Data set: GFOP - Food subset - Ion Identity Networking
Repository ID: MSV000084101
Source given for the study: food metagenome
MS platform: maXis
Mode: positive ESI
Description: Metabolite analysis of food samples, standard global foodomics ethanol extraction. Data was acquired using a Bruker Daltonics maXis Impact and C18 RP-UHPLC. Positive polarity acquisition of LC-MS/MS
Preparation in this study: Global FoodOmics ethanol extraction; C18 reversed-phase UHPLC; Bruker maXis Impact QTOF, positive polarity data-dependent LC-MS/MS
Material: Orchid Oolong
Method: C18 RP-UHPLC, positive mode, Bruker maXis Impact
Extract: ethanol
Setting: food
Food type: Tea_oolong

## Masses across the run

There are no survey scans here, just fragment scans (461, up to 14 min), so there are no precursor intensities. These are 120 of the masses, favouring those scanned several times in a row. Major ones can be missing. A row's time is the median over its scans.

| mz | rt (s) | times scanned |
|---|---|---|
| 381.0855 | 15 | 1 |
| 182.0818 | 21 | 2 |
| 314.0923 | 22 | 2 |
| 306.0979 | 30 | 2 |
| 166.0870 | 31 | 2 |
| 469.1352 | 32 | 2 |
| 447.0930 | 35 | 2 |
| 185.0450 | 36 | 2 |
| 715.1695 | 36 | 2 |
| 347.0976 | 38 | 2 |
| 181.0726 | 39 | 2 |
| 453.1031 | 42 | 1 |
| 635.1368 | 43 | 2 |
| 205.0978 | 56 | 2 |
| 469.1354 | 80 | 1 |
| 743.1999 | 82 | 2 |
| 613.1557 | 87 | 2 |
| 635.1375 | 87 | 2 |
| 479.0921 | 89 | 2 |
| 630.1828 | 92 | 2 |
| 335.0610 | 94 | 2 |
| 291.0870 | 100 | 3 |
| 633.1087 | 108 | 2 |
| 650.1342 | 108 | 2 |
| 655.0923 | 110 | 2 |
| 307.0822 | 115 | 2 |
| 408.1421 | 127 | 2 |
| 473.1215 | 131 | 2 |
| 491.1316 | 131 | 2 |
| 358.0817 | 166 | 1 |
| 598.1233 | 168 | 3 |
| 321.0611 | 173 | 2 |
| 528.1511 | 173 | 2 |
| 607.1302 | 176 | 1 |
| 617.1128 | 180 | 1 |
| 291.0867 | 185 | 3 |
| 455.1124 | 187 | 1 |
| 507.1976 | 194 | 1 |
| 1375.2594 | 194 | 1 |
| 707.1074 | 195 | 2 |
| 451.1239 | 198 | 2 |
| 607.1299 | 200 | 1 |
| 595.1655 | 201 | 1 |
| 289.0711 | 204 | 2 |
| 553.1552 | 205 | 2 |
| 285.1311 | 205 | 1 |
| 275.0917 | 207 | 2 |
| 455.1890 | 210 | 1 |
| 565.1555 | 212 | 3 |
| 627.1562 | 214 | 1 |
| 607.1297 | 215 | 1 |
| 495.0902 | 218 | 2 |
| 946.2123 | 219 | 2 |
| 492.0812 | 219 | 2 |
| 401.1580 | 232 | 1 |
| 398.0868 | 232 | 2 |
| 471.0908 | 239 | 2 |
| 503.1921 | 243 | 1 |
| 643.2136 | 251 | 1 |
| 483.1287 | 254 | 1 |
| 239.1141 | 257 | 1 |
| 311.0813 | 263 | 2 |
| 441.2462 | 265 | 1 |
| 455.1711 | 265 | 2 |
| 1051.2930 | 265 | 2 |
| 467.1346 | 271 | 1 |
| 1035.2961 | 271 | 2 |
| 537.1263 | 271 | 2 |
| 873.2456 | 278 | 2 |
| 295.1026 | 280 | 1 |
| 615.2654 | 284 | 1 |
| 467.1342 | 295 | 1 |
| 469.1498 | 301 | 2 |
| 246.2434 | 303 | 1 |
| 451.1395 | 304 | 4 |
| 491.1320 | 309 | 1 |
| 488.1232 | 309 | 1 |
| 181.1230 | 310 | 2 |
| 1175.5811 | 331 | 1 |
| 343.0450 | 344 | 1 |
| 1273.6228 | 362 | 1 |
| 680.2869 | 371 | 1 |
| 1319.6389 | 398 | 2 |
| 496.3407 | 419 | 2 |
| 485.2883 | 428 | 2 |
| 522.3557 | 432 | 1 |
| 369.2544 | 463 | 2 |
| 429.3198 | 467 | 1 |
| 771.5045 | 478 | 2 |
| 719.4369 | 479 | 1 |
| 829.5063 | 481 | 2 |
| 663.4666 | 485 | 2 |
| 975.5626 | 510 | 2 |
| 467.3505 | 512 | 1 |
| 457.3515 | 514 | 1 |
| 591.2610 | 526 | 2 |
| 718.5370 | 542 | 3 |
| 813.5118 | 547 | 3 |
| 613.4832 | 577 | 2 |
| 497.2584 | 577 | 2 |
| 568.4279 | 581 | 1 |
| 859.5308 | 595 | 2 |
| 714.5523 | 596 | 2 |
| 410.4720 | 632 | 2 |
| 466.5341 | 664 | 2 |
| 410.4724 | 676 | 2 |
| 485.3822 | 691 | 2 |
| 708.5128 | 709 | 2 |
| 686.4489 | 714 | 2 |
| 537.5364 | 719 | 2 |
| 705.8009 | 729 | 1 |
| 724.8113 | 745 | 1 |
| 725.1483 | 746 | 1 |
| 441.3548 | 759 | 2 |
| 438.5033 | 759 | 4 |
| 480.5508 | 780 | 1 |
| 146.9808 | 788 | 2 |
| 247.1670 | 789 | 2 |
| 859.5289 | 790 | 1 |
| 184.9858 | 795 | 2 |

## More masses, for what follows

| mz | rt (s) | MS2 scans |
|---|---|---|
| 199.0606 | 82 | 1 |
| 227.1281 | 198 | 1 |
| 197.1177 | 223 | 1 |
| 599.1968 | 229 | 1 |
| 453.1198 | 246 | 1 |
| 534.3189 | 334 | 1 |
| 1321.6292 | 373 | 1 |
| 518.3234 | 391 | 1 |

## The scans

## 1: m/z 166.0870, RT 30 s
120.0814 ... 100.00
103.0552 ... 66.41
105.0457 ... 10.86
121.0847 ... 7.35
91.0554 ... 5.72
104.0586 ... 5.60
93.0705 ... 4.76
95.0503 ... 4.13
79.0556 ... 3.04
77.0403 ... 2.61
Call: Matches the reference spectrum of Phenylalanine. Formula C9H11NO2, ion [M+H]+, structure NC(Cc1ccccc1)C(=O)O. Stereochemistry is not determined. (Carboxylic acids and derivatives).
Peak assignments: m/z 91.0554 C7H7+ benzyl/tropylium; m/z 93.0705 C7H9+ from *Cc1ccccc1; m/z 95.0503 C6H7O+; m/z 103.0552 C8H7+; m/z 120.0814 C8H10N+ phenylalanine immonium

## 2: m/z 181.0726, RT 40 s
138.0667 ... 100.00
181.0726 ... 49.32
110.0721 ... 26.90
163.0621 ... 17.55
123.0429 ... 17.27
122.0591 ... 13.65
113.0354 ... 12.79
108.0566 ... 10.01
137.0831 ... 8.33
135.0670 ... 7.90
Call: [M+H]+ of Theobromine (C7H8N4O2); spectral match. Cn1cnc2c1c(=O)[nH]c(=O)n2C.
Peak assignments: m/z 108.0566 C5H6N3+; m/z 110.0721 C5H8N3+; m/z 113.0354 C4H5N2O2+; m/z 122.0591 C5H6N4+•; m/z 123.0429 C5H5N3O+•; m/z 135.0670 C6H7N4+; m/z 137.0831 C6H9N4+; m/z 138.0667 C6H8N3O+; m/z 163.0621 C7H7N4O+; m/z 181.0726 C7H9N4O2+ (precursor)

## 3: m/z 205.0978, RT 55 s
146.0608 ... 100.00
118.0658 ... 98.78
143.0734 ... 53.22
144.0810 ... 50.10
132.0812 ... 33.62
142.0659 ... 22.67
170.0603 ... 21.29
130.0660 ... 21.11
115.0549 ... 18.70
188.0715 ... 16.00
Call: C11H12N2O2, seen as [M+H]+. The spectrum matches Tryptophan, NC(Cc1c[nH]c2ccccc12)C(=O)O (MSI level 2). (Organoheterocyclic compounds > Indoles and derivatives).
Peak assignments: m/z 115.0549 C9H7+; m/z 118.0658 C8H8N+ from *c1c[nH]c2ccccc12; m/z 130.0660 C9H8N+ indolylmethyl (quinolinium); m/z 132.0812 C9H10N+ from *Cc1c[nH]c2ccccc12; m/z 142.0659 C10H8N+; m/z 143.0734 C10H9N+•; m/z 144.0810 C10H10N+; m/z 146.0608 C9H8NO+; m/z 170.0603 C11H8NO+; m/z 188.0715 C11H10NO2+

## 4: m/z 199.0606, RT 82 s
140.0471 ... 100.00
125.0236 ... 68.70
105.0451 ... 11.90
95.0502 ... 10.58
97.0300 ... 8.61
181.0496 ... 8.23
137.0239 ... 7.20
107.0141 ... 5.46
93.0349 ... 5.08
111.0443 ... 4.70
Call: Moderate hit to Syringic acid, Oc1c(OC)cc(C(=O)O)cc1OC; C9H10O5 as [M+H]+. The formula is firmer than the structure. (Benzene and substituted derivatives).
Peak assignments: m/z 95.0502 C6H7O+; m/z 111.0443 C6H7O2+; m/z 125.0236 C6H5O3+; m/z 140.0471 C7H8O3+•; m/z 181.0496 C9H9O4+

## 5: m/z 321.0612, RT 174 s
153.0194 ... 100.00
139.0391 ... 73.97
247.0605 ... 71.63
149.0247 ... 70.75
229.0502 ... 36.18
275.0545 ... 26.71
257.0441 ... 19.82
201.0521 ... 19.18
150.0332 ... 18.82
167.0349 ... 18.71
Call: [M+H]+ of C15H12O8; best candidate, uncertain: Dihydromyricetin, O=C1c2c(O)cc(O)cc2OC(c2cc(O)c(O)c(O)c2)C1O. Estimated probability 0.65. Class: Flavonoids.
Peak assignments: m/z 139.0391 C7H7O3+; m/z 149.0247 C8H5O3+; m/z 153.0194 C7H5O4+; m/z 167.0349 C8H7O4+; m/z 229.0502 C13H9O4+; m/z 247.0605 C13H11O5+; m/z 257.0441 C14H9O5+
Chance of each structure for C15H12O8 [M+H]+: Dihydromyricetin, O=C1c2c(O)cc(O)cc2OC(c2cc(O)c(O)c(O)c2)C1O: 65%; O=C1C(O)c2c(O)cc(O)cc2OC1c1ccc(O)c(O)c1O: 15%; O=C1c2c(O)cc(O)cc2OC(c2cc(O)c(O)cc2O)C1O: 5%; O=C1c2c(O)cc(O)cc2OC(c2c(O)cc(O)cc2O)C1O: 5%; something else: 10%

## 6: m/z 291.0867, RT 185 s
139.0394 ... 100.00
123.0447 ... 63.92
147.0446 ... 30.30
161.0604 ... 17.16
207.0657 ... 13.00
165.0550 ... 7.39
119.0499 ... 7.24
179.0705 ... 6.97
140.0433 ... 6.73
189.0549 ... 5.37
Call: [M+H]+, C15H14O6, Oc1cc(O)c2c(c1)OC(c1ccc(O)c(O)c1)C(O)C2, epicatechin [level 2] Could also be 3`,4,4`,5,7-Pentahydroxyflavan (Oc1cc(O)c2c(c1)OC(c1ccc(O)c(O)c1)CC2O).
Peak assignments: m/z 119.0499 C8H7O+; m/z 123.0447 C7H7O2+; m/z 139.0394 C7H7O3+; m/z 147.0446 C9H7O2+; m/z 161.0604 C10H9O2+; m/z 165.0550 C9H9O3+; m/z 179.0705 C10H11O3+; m/z 189.0549 C11H9O3+; m/z 207.0657 C11H11O4+

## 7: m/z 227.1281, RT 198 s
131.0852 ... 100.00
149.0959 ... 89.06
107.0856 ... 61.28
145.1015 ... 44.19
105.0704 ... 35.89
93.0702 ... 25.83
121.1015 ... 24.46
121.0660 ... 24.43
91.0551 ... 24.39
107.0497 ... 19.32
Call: 12-hydroxyjasmonic acid, C12H18O4, [M+H]+, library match (level 2). SMILES C1(=O)CCC(CC(=O)O)C1CC=CCCO.
Peak assignments: m/z 91.0551 C7H7+; m/z 93.0702 C7H9+; m/z 105.0704 C8H9+; m/z 107.0497 C7H7O+; m/z 107.0856 C8H11+; m/z 121.0660 C8H9O+; m/z 121.1015 C9H13+; m/z 131.0852 C10H11+; m/z 145.1015 C11H13+; m/z 149.0959 C10H13O+

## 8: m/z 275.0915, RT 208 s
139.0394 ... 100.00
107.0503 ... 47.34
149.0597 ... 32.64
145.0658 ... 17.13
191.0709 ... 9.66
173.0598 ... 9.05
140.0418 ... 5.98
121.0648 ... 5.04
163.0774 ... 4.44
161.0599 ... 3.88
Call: [M+H]+ of Afzelechin (C15H14O5); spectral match. Oc1ccc(C2Oc3cc(O)cc(O)c3CC2O)cc1.
Peak assignments: m/z 107.0503 C7H7O+ hydroxybenzyl; m/z 121.0648 C8H9O+; m/z 139.0394 C7H7O3+; m/z 145.0658 C10H9O+; m/z 149.0597 C9H9O2+; m/z 161.0599 C10H9O2+; m/z 173.0598 C11H9O2+; m/z 191.0709 C11H11O3+

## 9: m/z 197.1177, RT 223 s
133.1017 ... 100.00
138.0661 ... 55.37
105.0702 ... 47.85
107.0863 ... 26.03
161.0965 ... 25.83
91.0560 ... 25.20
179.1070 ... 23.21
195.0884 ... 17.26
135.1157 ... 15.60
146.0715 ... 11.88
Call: [M+H]+ of C11H16O3; best candidate, uncertain: Loliolide, CC1(C)CC(O)CC2(C)OC(=O)C=C12. This scan alone may not settle the call. Estimated probability 0.61.
Peak assignments: m/z 105.0702 C8H9+; m/z 107.0863 C8H11+; m/z 133.1017 C10H13+; m/z 161.0965 C11H13O+; m/z 179.1070 C11H15O2+
Chance of each structure for C11H16O3 [M+H]+: Loliolide, CC1(C)CC(O)CC2(C)OC(=O)C=C12: 61%; CC1(C)CC2=CC(=O)OC2C(C)(O)C1: 5%; something else: 34%

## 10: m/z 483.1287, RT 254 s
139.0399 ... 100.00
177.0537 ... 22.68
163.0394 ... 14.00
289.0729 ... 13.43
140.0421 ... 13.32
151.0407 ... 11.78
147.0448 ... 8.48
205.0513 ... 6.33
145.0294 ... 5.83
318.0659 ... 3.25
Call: [M+H]+ of C25H22O10; a weak lead is Epigallocatechin-3-O-ferulate, COc1cc(C=CC(=O)OC2Cc3c(O)cc(O)cc3OC2c2cc(O)c(O)c(O)c2)ccc1O or something close to it. Estimated probability 0.52.
Peak assignments: m/z 139.0399 C7H7O3+; m/z 145.0294 C9H5O2+; m/z 147.0448 C9H7O2+; m/z 163.0394 C9H7O3+; m/z 289.0729 C15H13O6+
Chance of each structure for C25H22O10 [M+H]+: Epigallocatechin-3-O-ferulate, COc1cc(C=CC(=O)OC2Cc3c(O)cc(O)cc3OC2c2cc(O)c(O)c(O)c2)ccc1O: 36%; something else: 64%

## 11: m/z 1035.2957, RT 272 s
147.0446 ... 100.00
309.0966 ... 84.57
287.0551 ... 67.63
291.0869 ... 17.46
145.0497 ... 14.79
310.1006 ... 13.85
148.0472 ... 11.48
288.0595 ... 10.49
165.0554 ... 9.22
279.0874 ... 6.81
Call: [M+H]+ of C47H54O26; a weak lead is CC1OC(OCC2OC(Oc3c(-c4ccc(O)cc4)oc4cc(O)cc(O)c4c3=O)C(OC(=O)C=Cc3ccc(O)cc3)C(OC3OCC(O)C(O)C3O)C2O)C(O)C(OC2OC(CO)C(O)C(O)C2O)C1O or something close to it. Estimated probability 0.53. Class: Flavonoids.
Peak assignments: m/z 145.0497 C6H9O4+; m/z 147.0446 C9H7O2+; m/z 165.0554 C9H9O3+; m/z 279.0874 C14H15O6+; m/z 287.0551 C15H11O6+; m/z 291.0869 C15H15O6+; m/z 309.0966 C15H17O7+
Chance of each structure for C47H54O26 [M+H]+: CC1OC(OCC2OC(Oc3c(-c4ccc(O)cc4)oc4cc(O)cc(O)c4c3=O)C(OC(=O)C=Cc3ccc(O)cc3)C(OC3OCC(O)C(O)C3O)C2O)C(O)C(OC2OC(CO)C(O)C(O)C2O)C1O: 40%; CC1OC(OCC2OC(Oc3c(-c4ccc(O)cc4)oc4cc(O)cc(O)c4c3=O)C(OC(=O)C=Cc3ccc(O)cc3)C(OC3OC(CO)C(O)C(O)C3O)C2O)C(O)C(OC2OCC(O)C(O)C2O)C1O (in silico): 4%; something else: 56%

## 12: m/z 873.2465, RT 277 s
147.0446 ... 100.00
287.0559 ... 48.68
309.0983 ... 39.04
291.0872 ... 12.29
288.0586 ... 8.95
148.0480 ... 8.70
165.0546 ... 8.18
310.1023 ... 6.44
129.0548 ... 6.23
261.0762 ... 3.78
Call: Level 2: camellikaempferoside A | C41H44O21 | [M+H]+ | CC1OC(OCC2OC(Oc3c(-c4ccc(O)cc4)oc4cc(O)cc(O)c4c3=O)C(OC(=O)C=Cc3ccc(O)cc3)C(OC3OCC(O)C(O)C3O)C2O)C(O)C(O)C1O A positional isomer or stereoisomer could give the same spectrum.
Peak assignments: m/z 129.0548 C6H9O3+; m/z 147.0446 C9H7O2+; m/z 165.0546 C9H9O3+; m/z 261.0762 C14H13O5+; m/z 287.0559 C15H11O6+; m/z 291.0872 C15H15O6+; m/z 309.0983 C15H17O7+

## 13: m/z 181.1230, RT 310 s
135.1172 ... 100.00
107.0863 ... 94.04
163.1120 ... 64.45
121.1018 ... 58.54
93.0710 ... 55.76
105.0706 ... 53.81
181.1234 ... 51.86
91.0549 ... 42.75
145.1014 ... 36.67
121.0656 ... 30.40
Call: Likely Dihydroactinidiolide, CC1(C)CCCC2(C)OC(=O)C=C12 (C11H16O2, [M+H]+). Estimated probability 0.80. Class: Benzofurans.
Peak assignments: m/z 91.0549 C7H7+; m/z 93.0710 C7H9+; m/z 105.0706 C8H9+; m/z 107.0863 C8H11+; m/z 121.0656 C8H9O+; m/z 121.1018 C9H13+; m/z 135.1172 C10H15+; m/z 145.1014 C11H13+; m/z 163.1120 C11H15O+; m/z 181.1234 C11H17O2+ (precursor)
Chance of each structure for C11H16O2 [M+H]+: Dihydroactinidiolide, CC1(C)CCCC2(C)OC(=O)C=C12: 80%; something else: 20%

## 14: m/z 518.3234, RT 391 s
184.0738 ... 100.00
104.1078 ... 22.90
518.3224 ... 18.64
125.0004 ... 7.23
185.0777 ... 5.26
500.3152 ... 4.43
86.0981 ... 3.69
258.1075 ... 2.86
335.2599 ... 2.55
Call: Fragments are those of a lysophosphatidylcholine. Mass fits LPC 18:3, C26H48NO7P, as [M+H]+. Double-bond position and branching are not determined.
Peak assignments: m/z 104.1078 C5H14NO+; m/z 125.0004 C2H6O4P+; m/z 184.0738 C5H15NO4P+; m/z 500.3152 C26H47NO6P+; m/z 518.3224 C26H49NO7P+ (precursor)

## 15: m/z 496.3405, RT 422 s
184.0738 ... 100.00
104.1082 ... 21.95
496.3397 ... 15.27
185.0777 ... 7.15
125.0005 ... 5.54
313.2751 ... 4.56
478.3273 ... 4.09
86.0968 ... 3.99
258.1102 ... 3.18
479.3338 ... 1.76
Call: Fragments are those of a lysophosphatidylcholine. Mass fits LPC 16:0, C24H50NO7P, as [M+H]+. The spectrum gives chain length, not branching or attachment site.
Peak assignments: m/z 104.1082 C5H14NO+; m/z 125.0005 C2H6O4P+; m/z 184.0738 C5H15NO4P+; m/z 313.2751 C19H37O3+; m/z 496.3397 C24H51NO7P+ (precursor)

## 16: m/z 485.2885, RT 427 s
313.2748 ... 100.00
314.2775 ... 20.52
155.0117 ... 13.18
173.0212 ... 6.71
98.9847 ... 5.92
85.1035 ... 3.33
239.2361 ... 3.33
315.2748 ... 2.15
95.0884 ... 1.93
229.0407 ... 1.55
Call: C22H45O9P, seen as [M+H]+: LPG 16:0.
Peak assignments: m/z 155.0117 C3H8O5P+; m/z 173.0212 C3H10O6P+; m/z 313.2748 C19H37O3+

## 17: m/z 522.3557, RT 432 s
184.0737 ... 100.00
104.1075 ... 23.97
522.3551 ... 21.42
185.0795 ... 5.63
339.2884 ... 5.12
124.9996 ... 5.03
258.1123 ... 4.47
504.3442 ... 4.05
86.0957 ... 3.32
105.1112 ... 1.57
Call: lysophosphatidylcholine; LPC 18:1; C26H52NO7P; [M+H]+.
Peak assignments: m/z 104.1075 C5H14NO+; m/z 124.9996 C2H6O4P+; m/z 184.0737 C5H15NO4P+; m/z 504.3442 C26H51NO6P+; m/z 522.3551 C26H53NO7P+ (precursor)

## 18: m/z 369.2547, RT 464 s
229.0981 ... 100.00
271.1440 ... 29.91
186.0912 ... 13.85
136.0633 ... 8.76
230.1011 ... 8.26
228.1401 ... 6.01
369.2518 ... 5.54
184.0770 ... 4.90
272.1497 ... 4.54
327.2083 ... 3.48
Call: Likely 1-tert-butyl-3-[4-phenoxy-2,6-di(propan-2-yl)phenyl]urea, CC(C)c1cc(Oc2ccccc2)cc(C(C)C)c1NC(=O)NC(C)(C)C (C23H32N2O2, [M+H]+). Estimated probability 0.75. Class: Benzene and substituted derivatives.
Peak assignments: m/z 184.0770 C12H10NO+; m/z 186.0912 C12H12NO+; m/z 228.1401 C15H18NO+; m/z 229.0981 C13H13N2O2+; m/z 271.1440 C16H19N2O2+; m/z 369.2518 C23H33N2O2+ (precursor)
Chance of each structure for C23H32N2O2 [M+H]+: 1-tert-butyl-3-[4-phenoxy-2,6-di(propan-2-yl)phenyl]urea, CC(C)c1cc(Oc2ccccc2)cc(C(C)C)c1NC(=O)NC(C)(C)C: 75%; something else: 25%

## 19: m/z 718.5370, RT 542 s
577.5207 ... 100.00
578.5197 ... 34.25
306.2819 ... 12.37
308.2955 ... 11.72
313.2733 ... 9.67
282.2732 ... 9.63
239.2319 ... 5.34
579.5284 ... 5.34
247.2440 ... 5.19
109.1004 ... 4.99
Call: Level 3: PE 34:1 | C39H76NO8P | [M+H]+. Sum composition; the individual chains are not resolved.
Peak assignments: m/z 247.2440 C18H31+; m/z 308.2955 C20H38NO+; m/z 577.5207 C37H69O4+

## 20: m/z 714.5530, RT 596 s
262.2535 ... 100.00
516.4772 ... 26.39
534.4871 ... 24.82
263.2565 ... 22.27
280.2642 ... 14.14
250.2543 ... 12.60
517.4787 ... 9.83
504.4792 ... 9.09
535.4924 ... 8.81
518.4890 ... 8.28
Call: A weak lead: HexCer 34:2;O3, C40H75NO9, [M+H]+. Estimated probability 0.53.
Peak assignments: m/z 250.2543 C17H32N+; m/z 262.2535 C18H32N+; m/z 280.2642 C18H34NO+; m/z 504.4792 C33H62NO2+

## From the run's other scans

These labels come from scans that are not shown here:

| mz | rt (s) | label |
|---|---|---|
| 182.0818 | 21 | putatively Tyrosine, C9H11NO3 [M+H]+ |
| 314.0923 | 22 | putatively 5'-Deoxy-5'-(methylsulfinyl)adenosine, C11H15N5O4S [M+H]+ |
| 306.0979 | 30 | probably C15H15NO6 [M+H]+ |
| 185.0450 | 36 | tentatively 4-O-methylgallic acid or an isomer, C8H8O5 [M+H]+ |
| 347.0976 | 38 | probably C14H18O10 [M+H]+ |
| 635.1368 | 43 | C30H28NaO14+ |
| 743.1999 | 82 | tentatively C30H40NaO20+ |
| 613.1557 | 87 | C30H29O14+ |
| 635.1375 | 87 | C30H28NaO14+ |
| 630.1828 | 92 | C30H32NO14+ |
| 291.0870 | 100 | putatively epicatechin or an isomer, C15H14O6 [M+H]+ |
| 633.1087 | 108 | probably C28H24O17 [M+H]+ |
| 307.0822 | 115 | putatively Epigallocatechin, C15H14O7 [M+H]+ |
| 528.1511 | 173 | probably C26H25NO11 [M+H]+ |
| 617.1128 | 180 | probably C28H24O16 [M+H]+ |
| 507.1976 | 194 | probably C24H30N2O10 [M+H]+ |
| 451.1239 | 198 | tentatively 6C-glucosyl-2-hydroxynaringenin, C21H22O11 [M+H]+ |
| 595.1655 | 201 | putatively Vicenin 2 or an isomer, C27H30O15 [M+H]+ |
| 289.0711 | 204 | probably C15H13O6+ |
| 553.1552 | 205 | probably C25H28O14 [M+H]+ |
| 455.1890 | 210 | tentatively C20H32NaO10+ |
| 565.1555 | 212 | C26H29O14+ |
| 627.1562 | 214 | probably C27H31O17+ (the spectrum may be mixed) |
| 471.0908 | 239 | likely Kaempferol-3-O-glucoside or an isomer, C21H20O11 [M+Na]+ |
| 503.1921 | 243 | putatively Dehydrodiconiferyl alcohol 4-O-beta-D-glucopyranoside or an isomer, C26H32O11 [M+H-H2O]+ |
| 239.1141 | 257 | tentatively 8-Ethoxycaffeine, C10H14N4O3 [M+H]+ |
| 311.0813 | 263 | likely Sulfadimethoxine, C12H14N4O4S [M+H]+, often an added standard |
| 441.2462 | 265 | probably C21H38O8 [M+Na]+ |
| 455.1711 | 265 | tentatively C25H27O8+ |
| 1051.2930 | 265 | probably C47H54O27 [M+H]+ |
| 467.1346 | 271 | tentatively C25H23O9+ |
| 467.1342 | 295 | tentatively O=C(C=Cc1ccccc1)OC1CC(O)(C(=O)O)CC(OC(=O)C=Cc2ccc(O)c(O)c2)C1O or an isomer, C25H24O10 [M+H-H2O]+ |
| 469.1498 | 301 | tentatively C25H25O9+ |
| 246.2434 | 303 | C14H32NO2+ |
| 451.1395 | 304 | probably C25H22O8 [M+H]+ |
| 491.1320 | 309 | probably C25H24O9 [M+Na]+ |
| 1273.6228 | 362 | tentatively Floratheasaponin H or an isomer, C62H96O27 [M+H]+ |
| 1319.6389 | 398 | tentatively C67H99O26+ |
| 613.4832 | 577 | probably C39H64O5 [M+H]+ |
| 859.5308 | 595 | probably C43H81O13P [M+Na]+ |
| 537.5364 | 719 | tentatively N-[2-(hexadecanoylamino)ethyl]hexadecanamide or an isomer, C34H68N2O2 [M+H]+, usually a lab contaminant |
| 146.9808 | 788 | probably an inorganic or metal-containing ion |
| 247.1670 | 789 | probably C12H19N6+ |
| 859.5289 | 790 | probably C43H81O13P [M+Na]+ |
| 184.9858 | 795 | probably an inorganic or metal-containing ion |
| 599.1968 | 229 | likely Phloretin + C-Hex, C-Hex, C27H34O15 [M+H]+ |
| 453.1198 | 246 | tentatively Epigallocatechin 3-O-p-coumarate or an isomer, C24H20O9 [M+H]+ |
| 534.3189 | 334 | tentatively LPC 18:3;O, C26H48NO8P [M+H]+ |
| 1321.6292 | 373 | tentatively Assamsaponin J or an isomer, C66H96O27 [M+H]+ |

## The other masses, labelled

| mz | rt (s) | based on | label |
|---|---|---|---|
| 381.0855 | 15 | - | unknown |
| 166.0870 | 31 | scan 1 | putatively Phenylalanine, C9H11NO2 [M+H]+ |
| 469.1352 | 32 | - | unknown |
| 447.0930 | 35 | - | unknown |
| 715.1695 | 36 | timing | probably [2M+Na]+ of the molecule that gives 347.0976 (C14H18O10) |
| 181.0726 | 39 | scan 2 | putatively Theobromine, C7H8N4O2 [M+H]+ |
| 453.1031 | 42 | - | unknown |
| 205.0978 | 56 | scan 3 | putatively Tryptophan, C11H12N2O2 [M+H]+ |
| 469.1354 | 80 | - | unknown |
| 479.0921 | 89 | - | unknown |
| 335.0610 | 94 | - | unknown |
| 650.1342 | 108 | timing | probably [M+NH4]+ of the molecule that gives 633.1087 (C28H24O17) |
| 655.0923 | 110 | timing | probably [M+Na]+ of the molecule that gives 633.1087 (C28H24O17) |
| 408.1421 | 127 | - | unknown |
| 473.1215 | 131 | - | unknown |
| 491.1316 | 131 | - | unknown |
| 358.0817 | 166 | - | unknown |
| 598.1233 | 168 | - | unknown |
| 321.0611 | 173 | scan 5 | tentatively Dihydromyricetin, C15H12O8 [M+H]+ |
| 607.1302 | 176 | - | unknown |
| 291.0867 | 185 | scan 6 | putatively epicatechin or an isomer, C15H14O6 [M+H]+ |
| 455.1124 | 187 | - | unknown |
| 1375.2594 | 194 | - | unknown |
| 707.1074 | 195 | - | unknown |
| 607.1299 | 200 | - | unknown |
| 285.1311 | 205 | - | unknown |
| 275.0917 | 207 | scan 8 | putatively Afzelechin, C15H14O5 [M+H]+ |
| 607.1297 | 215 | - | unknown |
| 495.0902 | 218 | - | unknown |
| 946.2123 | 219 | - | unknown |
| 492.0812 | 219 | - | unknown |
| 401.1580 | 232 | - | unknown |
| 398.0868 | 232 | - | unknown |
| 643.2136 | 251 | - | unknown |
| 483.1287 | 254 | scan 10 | tentatively Epigallocatechin-3-O-ferulate or an isomer, C25H22O10 [M+H]+ |
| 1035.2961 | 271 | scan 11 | tentatively CC1OC(OCC2OC(Oc3c(-c4ccc(O)cc4)oc4cc(O)cc(O)c4c3=O)C(OC(=O)C=Cc3ccc(O)cc3)C(OC3OCC(O)C(O)C3O)C2O)C(O)C(OC2OC(CO)C(O)C(O)C2O)C1O or an isomer, C47H54O26 [M+H]+ |
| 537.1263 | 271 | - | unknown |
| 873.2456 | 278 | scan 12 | putatively camellikaempferoside A or an isomer, C41H44O21 [M+H]+ |
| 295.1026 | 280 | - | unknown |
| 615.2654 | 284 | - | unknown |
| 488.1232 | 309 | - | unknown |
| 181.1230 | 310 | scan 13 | likely Dihydroactinidiolide, C11H16O2 [M+H]+ |
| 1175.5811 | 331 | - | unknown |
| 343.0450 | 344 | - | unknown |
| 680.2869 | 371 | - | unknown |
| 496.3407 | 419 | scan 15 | LPC 16:0, C24H50NO7P [M+H]+ |
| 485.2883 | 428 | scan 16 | putatively LPG 16:0, C22H45O9P [M+H]+ |
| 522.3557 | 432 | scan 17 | LPC 18:1, C26H52NO7P [M+H]+ |
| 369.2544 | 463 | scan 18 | likely 1-tert-butyl-3-[4-phenoxy-2,6-di(propan-2-yl)phenyl]urea, C23H32N2O2 [M+H]+ |
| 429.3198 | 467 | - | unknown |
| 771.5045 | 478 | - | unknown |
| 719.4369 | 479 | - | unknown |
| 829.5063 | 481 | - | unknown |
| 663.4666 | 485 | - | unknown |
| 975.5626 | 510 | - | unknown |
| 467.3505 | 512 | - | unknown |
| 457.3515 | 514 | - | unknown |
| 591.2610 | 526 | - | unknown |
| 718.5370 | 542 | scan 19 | PE 34:1, C39H76NO8P [M+H]+ |
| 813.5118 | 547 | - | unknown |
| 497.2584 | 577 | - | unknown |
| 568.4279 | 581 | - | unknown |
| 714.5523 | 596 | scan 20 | tentatively HexCer 34:2;O3, C40H75NO9 [M+H]+ |
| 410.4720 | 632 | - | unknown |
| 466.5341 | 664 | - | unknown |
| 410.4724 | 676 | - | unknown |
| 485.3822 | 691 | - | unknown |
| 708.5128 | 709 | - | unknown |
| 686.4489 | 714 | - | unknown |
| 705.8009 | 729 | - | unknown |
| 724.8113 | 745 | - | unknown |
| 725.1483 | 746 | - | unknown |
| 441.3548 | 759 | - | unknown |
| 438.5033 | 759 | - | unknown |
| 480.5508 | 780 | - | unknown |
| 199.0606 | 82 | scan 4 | tentatively Syringic acid or an isomer, C9H10O5 [M+H]+ |
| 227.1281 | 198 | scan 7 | putatively 12-hydroxyjasmonic acid, C12H18O4 [M+H]+ |
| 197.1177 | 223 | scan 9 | tentatively Loliolide, C11H16O3 [M+H]+ |
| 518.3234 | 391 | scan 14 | LPC 18:3, C26H48NO7P [M+H]+ |

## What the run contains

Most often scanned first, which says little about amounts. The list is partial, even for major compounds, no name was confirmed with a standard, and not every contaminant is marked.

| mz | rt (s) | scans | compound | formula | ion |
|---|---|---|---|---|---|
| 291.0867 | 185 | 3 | putatively epicatechin or an isomer | C15H14O6 | [M+H]+ |
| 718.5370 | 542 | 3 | PE 34:1 | C39H76NO8P | [M+H]+ |
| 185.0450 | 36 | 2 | tentatively 4-O-methylgallic acid or an isomer | C8H8O5 | [M+H]+ |
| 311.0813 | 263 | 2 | likely Sulfadimethoxine, often an added standard | C12H14N4O4S | [M+H]+ |
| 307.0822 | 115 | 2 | putatively Epigallocatechin | C15H14O7 | [M+H]+ |
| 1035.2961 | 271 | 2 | tentatively CC1OC(OCC2OC(Oc3c(-c4ccc(O)cc4)oc4cc(O)cc(O)c4c3=O)C(OC(=O)C=Cc3ccc(O)cc3)C(OC3OCC(O)C(O)C3O)C2O)C(O)C(OC2OC(CO)C(O)C(O)C2O)C1O or an isomer | C47H54O26 | [M+H]+ |
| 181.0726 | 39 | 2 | putatively Theobromine | C7H8N4O2 | [M+H]+ |
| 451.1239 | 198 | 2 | tentatively 6C-glucosyl-2-hydroxynaringenin | C21H22O11 | [M+H]+ |
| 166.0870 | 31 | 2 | putatively Phenylalanine | C9H11NO2 | [M+H]+ |
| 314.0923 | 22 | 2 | putatively 5'-Deoxy-5'-(methylsulfinyl)adenosine | C11H15N5O4S | [M+H]+ |
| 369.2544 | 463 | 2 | likely 1-tert-butyl-3-[4-phenoxy-2,6-di(propan-2-yl)phenyl]urea | C23H32N2O2 | [M+H]+ |
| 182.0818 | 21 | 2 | putatively Tyrosine | C9H11NO3 | [M+H]+ |
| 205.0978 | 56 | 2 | putatively Tryptophan | C11H12N2O2 | [M+H]+ |
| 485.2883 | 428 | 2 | putatively LPG 16:0 | C22H45O9P | [M+H]+ |
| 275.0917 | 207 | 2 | putatively Afzelechin | C15H14O5 | [M+H]+ |
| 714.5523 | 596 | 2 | tentatively HexCer 34:2;O3 | C40H75NO9 | [M+H]+ |
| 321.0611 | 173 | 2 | tentatively Dihydromyricetin | C15H12O8 | [M+H]+ |
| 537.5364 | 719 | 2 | tentatively N-[2-(hexadecanoylamino)ethyl]hexadecanamide or an isomer, usually a lab contaminant | C34H68N2O2 | [M+H]+ |
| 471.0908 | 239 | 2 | likely Kaempferol-3-O-glucoside or an isomer | C21H20O11 | [M+Na]+ |
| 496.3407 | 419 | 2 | LPC 16:0 | C24H50NO7P | [M+H]+ |
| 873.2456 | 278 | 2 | putatively camellikaempferoside A or an isomer | C41H44O21 | [M+H]+ |
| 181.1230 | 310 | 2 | likely Dihydroactinidiolide | C11H16O2 | [M+H]+ |
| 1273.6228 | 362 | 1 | tentatively Floratheasaponin H or an isomer | C62H96O27 | [M+H]+ |
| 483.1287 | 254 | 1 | tentatively Epigallocatechin-3-O-ferulate or an isomer | C25H22O10 | [M+H]+ |
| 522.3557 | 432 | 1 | LPC 18:1 | C26H52NO7P | [M+H]+ |
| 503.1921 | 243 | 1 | putatively Dehydrodiconiferyl alcohol 4-O-beta-D-glucopyranoside or an isomer | C26H32O11 | [M+H-H2O]+ |
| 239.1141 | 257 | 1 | tentatively 8-Ethoxycaffeine | C10H14N4O3 | [M+H]+ |
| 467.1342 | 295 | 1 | tentatively O=C(C=Cc1ccccc1)OC1CC(O)(C(=O)O)CC(OC(=O)C=Cc2ccc(O)c(O)c2)C1O or an isomer | C25H24O10 | [M+H-H2O]+ |
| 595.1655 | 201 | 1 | putatively Vicenin 2 or an isomer | C27H30O15 | [M+H]+ |
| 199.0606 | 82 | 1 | tentatively Syringic acid or an isomer | C9H10O5 | [M+H]+ |
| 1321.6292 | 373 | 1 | tentatively Assamsaponin J or an isomer | C66H96O27 | [M+H]+ |
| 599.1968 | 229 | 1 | likely Phloretin + C-Hex, C-Hex | C27H34O15 | [M+H]+ |
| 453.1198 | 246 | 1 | tentatively Epigallocatechin 3-O-p-coumarate or an isomer | C24H20O9 | [M+H]+ |
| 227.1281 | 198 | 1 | putatively 12-hydroxyjasmonic acid | C12H18O4 | [M+H]+ |
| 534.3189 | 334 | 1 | tentatively LPC 18:3;O | C26H48NO8P | [M+H]+ |
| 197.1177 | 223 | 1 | tentatively Loliolide | C11H16O3 | [M+H]+ |
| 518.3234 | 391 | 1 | LPC 18:3 | C26H48NO7P | [M+H]+ |